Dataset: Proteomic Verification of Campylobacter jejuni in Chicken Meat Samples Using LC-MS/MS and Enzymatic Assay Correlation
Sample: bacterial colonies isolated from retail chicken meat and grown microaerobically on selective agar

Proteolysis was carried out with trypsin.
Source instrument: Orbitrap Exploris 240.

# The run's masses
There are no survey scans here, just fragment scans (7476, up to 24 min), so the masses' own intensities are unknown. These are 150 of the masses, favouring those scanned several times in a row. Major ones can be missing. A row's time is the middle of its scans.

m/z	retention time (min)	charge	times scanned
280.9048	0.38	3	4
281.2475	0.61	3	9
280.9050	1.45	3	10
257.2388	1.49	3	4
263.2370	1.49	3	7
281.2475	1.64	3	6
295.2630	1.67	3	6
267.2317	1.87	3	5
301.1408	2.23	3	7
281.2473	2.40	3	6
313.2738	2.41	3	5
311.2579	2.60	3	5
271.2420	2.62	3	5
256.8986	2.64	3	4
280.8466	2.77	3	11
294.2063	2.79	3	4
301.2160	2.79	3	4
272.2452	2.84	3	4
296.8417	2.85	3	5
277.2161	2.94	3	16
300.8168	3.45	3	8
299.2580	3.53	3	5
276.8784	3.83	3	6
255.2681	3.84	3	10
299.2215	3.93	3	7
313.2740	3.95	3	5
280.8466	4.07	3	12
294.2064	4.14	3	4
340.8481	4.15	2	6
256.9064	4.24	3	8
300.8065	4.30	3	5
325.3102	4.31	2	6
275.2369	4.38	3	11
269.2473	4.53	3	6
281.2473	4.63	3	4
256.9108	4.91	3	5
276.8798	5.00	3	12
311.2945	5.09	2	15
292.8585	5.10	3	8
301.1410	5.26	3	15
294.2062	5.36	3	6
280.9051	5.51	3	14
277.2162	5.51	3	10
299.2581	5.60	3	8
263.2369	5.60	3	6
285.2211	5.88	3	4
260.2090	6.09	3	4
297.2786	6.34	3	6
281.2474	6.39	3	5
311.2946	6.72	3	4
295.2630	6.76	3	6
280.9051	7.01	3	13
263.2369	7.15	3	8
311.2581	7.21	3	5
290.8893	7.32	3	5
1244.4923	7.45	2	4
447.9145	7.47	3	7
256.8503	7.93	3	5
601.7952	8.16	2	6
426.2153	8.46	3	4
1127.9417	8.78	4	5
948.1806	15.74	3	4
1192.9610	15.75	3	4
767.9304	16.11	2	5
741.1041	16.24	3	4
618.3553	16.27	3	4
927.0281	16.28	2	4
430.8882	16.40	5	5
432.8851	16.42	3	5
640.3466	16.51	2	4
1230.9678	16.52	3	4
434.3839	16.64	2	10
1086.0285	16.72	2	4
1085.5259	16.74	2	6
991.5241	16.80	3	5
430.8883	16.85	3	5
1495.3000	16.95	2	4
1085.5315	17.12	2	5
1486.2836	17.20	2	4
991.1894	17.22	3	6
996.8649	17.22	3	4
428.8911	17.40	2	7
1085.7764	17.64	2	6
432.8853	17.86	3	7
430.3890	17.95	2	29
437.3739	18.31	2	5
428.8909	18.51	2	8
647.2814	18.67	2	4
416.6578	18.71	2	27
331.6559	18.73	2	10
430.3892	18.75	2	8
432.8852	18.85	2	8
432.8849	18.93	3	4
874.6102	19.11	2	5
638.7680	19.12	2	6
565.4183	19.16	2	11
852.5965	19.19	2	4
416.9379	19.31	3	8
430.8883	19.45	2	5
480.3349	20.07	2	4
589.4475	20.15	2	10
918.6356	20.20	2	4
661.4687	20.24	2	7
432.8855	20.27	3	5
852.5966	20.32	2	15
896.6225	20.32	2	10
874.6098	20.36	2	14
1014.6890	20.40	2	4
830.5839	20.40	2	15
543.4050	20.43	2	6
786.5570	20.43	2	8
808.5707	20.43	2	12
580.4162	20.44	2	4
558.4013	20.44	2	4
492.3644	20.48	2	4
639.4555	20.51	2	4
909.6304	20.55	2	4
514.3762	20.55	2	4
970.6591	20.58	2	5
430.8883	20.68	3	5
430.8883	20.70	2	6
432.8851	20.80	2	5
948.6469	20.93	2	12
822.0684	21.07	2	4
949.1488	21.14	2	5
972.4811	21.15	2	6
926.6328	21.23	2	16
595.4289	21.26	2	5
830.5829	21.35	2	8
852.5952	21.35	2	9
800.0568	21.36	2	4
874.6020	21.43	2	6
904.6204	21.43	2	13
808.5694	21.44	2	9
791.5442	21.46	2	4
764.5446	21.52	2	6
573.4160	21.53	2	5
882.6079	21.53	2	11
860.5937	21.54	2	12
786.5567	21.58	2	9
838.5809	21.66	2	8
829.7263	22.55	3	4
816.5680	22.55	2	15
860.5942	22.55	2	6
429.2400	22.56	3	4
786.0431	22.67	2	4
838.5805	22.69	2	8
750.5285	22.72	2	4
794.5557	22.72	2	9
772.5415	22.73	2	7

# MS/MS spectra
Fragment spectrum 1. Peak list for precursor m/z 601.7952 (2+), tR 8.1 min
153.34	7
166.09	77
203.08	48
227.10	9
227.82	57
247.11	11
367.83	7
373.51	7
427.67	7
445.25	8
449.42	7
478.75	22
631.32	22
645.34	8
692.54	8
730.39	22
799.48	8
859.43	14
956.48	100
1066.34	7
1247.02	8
Leading candidate: VM[+15.9949]PEVGEAQAR
Estimated probability: 99%
Peak annotations:
956.48  y9+
730.39  y7+
478.75  y9++
631.32  y6+
859.43  y8+
247.11  b2+
227.10  int. PE
445.25  y4+

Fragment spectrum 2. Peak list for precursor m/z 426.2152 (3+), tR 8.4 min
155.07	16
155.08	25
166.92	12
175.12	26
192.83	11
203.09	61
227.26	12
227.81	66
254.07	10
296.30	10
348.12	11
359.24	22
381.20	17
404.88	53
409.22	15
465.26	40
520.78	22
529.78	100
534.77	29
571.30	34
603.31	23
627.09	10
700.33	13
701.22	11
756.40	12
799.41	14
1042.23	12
Leading candidate: AM[+15.9949]EIGREDLAR
Estimated probability: 99%
Peak annotations:
529.78  y9++
404.88  prec-CH4SO+++
465.26  y8++
175.12  y1+
155.08  b2-CH4SO+
603.31  y5+
359.24  y3+
520.78  y9-H2O++
799.41  y7-NH3+
348.12  b3+

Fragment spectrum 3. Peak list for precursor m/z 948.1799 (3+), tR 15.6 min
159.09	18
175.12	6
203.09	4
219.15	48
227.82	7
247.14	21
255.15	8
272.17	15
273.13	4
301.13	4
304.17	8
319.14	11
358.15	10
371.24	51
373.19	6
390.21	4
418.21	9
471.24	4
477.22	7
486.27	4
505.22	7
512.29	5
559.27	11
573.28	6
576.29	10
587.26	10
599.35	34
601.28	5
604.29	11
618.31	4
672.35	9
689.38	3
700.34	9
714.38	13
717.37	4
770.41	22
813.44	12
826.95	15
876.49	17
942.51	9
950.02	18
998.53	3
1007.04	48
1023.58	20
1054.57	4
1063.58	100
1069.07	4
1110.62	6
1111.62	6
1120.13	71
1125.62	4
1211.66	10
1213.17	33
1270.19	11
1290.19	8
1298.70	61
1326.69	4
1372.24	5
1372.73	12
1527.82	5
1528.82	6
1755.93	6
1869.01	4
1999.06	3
Leading candidate: VFGNWILNFVLGRDTSPLVDLDVPR
Estimated probability: 99%
Peak annotations:
1063.58  y19++
1120.13  y20++
1298.70  y23++
371.24  y3+
219.15  a2+
1007.04  y18++
599.35  y5+
1213.17  y21++
770.41  y14++
247.14  b2+
1023.58  y9+
159.09  Imm-W
950.02  y17++
876.49  y16++
826.95  y15++
272.17  y2+
714.38  y6+
1372.73  y24++ 13C
813.44  y7+
604.29  b5+
319.14  int. FGN
1270.19  y22++
1211.66  y11+
587.26  b5-NH3+
576.29  a5+
358.15  int. GNW
700.34  b6-NH3+
942.51  prec-NH3+++
418.21  b4+
304.17  b3+
255.15  y2-NH3+
1290.19  y23-NH3++
505.22  int. FGNW
1111.62  y20-NH3++
1110.62  y10+
175.12  y1+
1372.24  y24++
512.29  y9++
301.13  int. NW
486.27  y4+
1326.69  y12+
273.13  int. NW-CO
390.21  a4+
1054.57  y19-H2O++
471.24  int. GNWI
717.37  b6+
998.53  y18-NH3++
689.38  a6+

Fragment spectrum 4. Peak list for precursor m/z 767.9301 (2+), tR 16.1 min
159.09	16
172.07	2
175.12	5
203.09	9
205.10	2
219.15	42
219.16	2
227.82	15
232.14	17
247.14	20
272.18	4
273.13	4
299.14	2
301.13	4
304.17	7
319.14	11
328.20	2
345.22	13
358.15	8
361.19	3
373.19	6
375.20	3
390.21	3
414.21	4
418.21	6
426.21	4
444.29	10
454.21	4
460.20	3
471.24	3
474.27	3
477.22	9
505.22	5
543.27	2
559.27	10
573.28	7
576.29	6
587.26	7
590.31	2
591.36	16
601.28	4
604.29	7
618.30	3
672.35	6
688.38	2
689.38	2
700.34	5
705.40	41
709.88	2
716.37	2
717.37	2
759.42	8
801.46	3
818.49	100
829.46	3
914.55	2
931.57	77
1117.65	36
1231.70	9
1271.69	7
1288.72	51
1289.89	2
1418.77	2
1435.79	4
Against scan 3, this peptide measures about 1307.67 Da lighter. Shared peaks include that scan's b2+, b3+, b4+, b5+, b6+ and y1+.
Leading candidate: VFGNWILNFVLGR
Estimated probability: 99%
Peak annotations:
818.49  y7+
931.57  y8+
1288.72  y11+
219.15  a2+
705.40  y6+
1117.65  y9+
247.14  b2+
232.14  y2+
159.09  Imm-W
591.36  y5+
345.22  y3+
319.14  int. FGN
444.29  y4+
1231.70  y10+
358.15  int. GNW
759.42  prec-NH3++
587.26  b5-NH3+
304.17  b3+
1271.69  y11-NH3+
604.29  b5+
576.29  a5+
418.21  b4+
505.22  int. FGNW
175.12  y1+
700.34  b6-NH3+
301.13  int. NW
273.13  int. NW-CO
1435.79  y12+
414.21  int. NWI
474.27  int. LNFV
801.46  y7-NH3+
390.21  a4+
471.24  int. GNWI
375.20  int. LNF
361.19  int. NFV
205.10  int. FG
689.38  a6+
328.20  y3-NH3+
717.37  b6+
709.88  y12-NH3++
914.55  y8-NH3+
688.38  y6-NH3+
172.07  int. GN
1418.77  y12-NH3+

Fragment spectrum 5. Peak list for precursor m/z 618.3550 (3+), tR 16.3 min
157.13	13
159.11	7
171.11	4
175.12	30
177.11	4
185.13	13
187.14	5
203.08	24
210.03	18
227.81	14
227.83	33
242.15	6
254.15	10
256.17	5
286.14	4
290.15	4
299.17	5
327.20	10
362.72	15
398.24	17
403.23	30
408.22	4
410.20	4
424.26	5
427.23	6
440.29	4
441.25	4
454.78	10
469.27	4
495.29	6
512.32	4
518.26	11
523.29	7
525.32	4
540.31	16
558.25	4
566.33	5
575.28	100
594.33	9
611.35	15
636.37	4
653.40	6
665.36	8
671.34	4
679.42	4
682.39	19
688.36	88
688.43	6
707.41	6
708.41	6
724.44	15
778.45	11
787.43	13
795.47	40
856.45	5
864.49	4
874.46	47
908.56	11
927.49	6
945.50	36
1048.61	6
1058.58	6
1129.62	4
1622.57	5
Leading candidate: IAGLNALAAIASVIGDLDR
Estimated probability: 99%
Peak annotations:
575.28  y5+
688.36  y6+
874.46  y8+
795.47  b9+
945.50  y9+
403.23  y3+
175.12  y1+
540.31  b6+
724.44  b8+
185.13  b2+
157.13  a2+
787.43  y7+
778.45  b9-NH3+
518.26  y4+
908.56  b10+
327.20  int. ALAA
523.29  b6-NH3+
242.15  b3+
1048.61  b12-H2O+
927.49  y9-H2O+
653.40  b7+
1058.58  y10+
707.41  b8-NH3+
856.45  y8-H2O+
256.17  int. ALA
299.17  int. LNA
671.34  y6-NH3+
171.11  int. GL
286.14  int. IGD
469.27  b5+
636.37  b7-NH3+
512.32  a6+
1129.62  y11+
558.25  y5-NH3+
290.15  y2+

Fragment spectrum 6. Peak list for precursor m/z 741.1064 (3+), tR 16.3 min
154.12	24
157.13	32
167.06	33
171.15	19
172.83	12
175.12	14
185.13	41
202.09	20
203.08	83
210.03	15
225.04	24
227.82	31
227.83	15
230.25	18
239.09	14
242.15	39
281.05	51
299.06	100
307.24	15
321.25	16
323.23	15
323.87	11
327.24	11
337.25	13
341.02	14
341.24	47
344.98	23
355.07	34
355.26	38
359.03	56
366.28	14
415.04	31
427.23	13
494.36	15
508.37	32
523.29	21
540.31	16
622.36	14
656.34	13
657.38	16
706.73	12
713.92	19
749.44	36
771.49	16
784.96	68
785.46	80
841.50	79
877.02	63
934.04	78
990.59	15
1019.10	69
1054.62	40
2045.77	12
Compared with scan 5, the neutral mass is about 368.25 Da heavier. Shared peaks include that scan's b2+, b3+, b6+ and y1+. Shifted by that mass: that scan's y3+ to 771.49 (y6+ here).
Leading candidate: IAGLNALAAIASVIGDLDRIVR
Estimated probability: 99%
Peak annotations:
785.46  y15++ 13C
841.50  y16++
934.04  y18++
1019.10  y20++
784.96  y15++
877.02  y17++
185.13  b2+
1054.62  y21++
242.15  b3+
749.44  y14++
157.13  a2+
523.29  b6-NH3+
713.92  y13++
771.49  y6+
657.38  y12++
540.31  b6+
990.59  y19++
175.12  y1+

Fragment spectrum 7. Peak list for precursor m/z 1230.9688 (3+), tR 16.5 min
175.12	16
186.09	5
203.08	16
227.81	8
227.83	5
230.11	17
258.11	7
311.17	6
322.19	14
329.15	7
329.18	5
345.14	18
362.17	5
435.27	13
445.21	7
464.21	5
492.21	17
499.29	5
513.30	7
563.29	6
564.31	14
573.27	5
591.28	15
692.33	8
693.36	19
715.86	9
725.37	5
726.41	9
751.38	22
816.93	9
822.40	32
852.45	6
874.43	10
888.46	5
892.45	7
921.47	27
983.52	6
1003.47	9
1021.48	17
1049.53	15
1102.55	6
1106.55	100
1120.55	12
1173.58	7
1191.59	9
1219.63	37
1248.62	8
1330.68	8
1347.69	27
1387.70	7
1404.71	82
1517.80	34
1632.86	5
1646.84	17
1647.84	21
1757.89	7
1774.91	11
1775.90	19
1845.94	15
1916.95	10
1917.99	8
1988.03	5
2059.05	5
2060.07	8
Leading candidate: TQDFVTSLEVAGVTAIAAAAQEIGQLGQVEEELFR
Estimated probability: 98%
Peak annotations:
1106.55  y9+
1404.71  y12+
1219.63  y10+
1517.80  y13+
822.40  y6+
921.47  y7+
1347.69  b13+
1647.84  y14+ 13C
1775.90  b18+ 13C
693.36  y5+
345.14  b3+
1646.84  y14+
230.11  b2+
492.21  b4+
1021.48  b9+
175.12  y1+
1049.53  y8+
591.28  b5+
1845.94  b19+
564.31  y4+
322.19  y2+
435.27  y3+
1120.55  b10+
1774.91  b18+
874.43  b8-H2O+
1003.47  b9-H2O+
1191.59  b11+
692.33  b6+
1248.62  b12+
2060.07  y19+ 13C
258.11  int. QE
1757.89  b18-NH3+
1173.58  b11-H2O+
329.15  int. AQE
892.45  b8+
1387.70  y12-NH3+
1102.55  b10-H2O+
563.29  a5+
329.18  int. AGVT
573.27  b5-H2O+
362.17  int. DFV
1988.03  y18+
1632.86  b16+
2059.05  y19+
464.21  a4+
186.09  int. GQ

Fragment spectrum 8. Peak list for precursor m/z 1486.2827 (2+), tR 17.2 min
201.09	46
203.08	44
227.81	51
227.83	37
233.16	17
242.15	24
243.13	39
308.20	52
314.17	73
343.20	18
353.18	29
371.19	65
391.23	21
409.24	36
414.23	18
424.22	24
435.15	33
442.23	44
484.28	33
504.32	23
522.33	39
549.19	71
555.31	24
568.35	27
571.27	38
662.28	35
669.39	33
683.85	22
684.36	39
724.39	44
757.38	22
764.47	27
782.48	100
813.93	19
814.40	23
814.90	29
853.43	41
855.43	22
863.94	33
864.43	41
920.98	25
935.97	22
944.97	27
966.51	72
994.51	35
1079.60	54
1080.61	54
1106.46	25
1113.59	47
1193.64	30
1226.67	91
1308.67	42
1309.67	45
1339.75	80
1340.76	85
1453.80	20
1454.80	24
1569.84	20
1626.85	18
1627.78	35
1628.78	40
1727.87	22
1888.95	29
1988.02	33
Leading candidate: FLPPLTISDELLNDGFDVIEAGLAEILG
Estimated probability: 90%
Peak annotations:
782.48  b7+
1226.67  b11+
1340.76  b12+ 13C
1339.75  b12+
314.17  int. IEA
371.19  int. IEAG
308.20  int. LPP
1113.59  b10+
522.33  int. PPLTI
409.24  int. PPLT
484.28  y5-H2O+
669.39  b6+
1988.02  y19+
435.15  int. DGFD
568.35  b5+
764.47  b7-H2O+
242.15  int. AGL
1454.80  b13+ 13C
1727.87  y17-H2O+
1453.80  b13+
233.16  a2+

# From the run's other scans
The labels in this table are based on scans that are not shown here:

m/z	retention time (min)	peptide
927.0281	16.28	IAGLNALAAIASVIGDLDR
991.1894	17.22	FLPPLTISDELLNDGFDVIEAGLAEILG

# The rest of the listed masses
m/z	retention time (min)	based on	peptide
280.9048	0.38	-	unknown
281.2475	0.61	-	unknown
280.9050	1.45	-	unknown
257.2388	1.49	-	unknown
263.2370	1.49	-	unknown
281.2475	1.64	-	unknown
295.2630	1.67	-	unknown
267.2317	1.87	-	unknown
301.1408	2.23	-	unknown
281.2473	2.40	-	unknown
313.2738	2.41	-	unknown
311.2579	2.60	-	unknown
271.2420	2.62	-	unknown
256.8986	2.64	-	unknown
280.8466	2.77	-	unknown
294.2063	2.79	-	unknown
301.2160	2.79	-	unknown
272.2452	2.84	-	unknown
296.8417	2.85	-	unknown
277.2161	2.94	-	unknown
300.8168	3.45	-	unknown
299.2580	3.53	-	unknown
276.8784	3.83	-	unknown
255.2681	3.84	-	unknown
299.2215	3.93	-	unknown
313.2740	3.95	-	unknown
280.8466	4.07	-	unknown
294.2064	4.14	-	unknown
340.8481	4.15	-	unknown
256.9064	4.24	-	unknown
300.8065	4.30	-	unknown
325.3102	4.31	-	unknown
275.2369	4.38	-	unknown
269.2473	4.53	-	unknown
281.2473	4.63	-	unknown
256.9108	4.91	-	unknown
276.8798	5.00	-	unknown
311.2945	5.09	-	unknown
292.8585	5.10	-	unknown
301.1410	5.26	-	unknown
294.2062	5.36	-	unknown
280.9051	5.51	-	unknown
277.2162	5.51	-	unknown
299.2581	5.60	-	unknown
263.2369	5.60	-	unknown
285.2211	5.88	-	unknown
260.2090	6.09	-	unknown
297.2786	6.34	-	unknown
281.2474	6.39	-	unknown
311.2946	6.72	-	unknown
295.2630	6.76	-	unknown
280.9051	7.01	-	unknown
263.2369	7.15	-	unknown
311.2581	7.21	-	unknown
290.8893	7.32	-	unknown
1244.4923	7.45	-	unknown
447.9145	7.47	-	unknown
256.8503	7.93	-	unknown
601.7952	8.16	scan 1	VM[+15.9949]PEVGEAQAR
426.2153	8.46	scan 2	AM[+15.9949]EIGREDLAR
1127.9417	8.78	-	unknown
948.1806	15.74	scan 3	VFGNWILNFVLGRDTSPLVDLDVPR
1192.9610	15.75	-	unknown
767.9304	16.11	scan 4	VFGNWILNFVLGR
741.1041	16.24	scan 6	IAGLNALAAIASVIGDLDRIVR
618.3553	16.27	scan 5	IAGLNALAAIASVIGDLDR
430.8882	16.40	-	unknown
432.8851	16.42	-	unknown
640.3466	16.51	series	probably an ethoxylated polymer, one of a series 44.026 Da apart in neutral mass
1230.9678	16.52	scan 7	TQDFVTSLEVAGVTAIAAAAQEIGQLGQVEEELFR
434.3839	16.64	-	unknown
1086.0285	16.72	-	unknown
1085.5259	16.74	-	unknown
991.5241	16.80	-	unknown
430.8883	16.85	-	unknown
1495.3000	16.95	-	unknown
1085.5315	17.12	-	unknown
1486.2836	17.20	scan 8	FLPPLTISDELLNDGFDVIEAGLAEILG
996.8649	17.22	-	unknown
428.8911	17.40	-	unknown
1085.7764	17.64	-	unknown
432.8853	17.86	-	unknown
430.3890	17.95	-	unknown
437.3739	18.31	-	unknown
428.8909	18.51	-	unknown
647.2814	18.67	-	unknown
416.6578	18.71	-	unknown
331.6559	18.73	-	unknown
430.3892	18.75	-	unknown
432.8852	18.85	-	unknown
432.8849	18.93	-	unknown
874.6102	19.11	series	probably an ethoxylated polymer, one of a series 44.026 Da apart in neutral mass
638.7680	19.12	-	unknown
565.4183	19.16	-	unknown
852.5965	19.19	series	probably an ethoxylated polymer, one of a series 44.026 Da apart in neutral mass
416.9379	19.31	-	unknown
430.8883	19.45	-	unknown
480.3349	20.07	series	probably an ethoxylated polymer, one of a series 44.026 Da apart in neutral mass
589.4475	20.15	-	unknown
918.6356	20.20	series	probably an ethoxylated polymer, one of a series 44.026 Da apart in neutral mass
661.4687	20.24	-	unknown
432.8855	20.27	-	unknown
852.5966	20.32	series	probably an ethoxylated polymer, one of a series 44.026 Da apart in neutral mass
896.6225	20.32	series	probably an ethoxylated polymer, one of a series 44.026 Da apart in neutral mass
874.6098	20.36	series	probably an ethoxylated polymer, one of a series 44.026 Da apart in neutral mass
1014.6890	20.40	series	probably an ethoxylated polymer, one of a series 44.026 Da apart in neutral mass
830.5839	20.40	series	probably an ethoxylated polymer, one of a series 44.026 Da apart in neutral mass
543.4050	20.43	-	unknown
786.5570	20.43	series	probably an ethoxylated polymer, one of a series 44.026 Da apart in neutral mass
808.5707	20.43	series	probably an ethoxylated polymer, one of a series 44.026 Da apart in neutral mass
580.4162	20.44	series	probably an ethoxylated polymer, one of a series 44.026 Da apart in neutral mass
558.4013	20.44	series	probably an ethoxylated polymer, one of a series 44.026 Da apart in neutral mass
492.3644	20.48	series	probably an ethoxylated polymer, one of a series 44.026 Da apart in neutral mass
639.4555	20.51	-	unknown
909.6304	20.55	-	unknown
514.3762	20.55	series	probably an ethoxylated polymer, one of a series 44.026 Da apart in neutral mass
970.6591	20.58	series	probably an ethoxylated polymer, one of a series 44.026 Da apart in neutral mass
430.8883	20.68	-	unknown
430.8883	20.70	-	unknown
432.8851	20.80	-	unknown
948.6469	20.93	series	probably an ethoxylated polymer, one of a series 44.026 Da apart in neutral mass
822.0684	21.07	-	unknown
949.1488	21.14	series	probably an ethoxylated polymer, one of a series 44.026 Da apart in neutral mass
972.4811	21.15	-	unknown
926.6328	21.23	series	probably an ethoxylated polymer, one of a series 44.026 Da apart in neutral mass
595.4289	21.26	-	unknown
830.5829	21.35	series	probably an ethoxylated polymer, one of a series 44.026 Da apart in neutral mass
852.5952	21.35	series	probably an ethoxylated polymer, one of a series 44.026 Da apart in neutral mass
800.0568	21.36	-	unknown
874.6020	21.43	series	probably an ethoxylated polymer, one of a series 44.026 Da apart in neutral mass
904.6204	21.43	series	probably an ethoxylated polymer, one of a series 44.026 Da apart in neutral mass
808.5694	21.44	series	probably an ethoxylated polymer, one of a series 44.026 Da apart in neutral mass
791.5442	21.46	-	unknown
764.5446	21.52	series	probably an ethoxylated polymer, one of a series 44.026 Da apart in neutral mass
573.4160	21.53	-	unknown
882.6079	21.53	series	probably an ethoxylated polymer, one of a series 44.026 Da apart in neutral mass
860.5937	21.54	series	probably an ethoxylated polymer, one of a series 44.026 Da apart in neutral mass
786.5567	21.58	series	probably an ethoxylated polymer, one of a series 44.026 Da apart in neutral mass
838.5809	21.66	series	probably an ethoxylated polymer, one of a series 44.026 Da apart in neutral mass
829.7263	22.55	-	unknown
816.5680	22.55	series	probably an ethoxylated polymer, one of a series 44.026 Da apart in neutral mass
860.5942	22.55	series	probably an ethoxylated polymer, one of a series 44.026 Da apart in neutral mass
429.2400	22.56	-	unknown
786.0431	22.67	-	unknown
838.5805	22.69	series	probably an ethoxylated polymer, one of a series 44.026 Da apart in neutral mass
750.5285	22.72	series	probably an ethoxylated polymer, one of a series 44.026 Da apart in neutral mass
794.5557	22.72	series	probably an ethoxylated polymer, one of a series 44.026 Da apart in neutral mass
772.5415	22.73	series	probably an ethoxylated polymer, one of a series 44.026 Da apart in neutral mass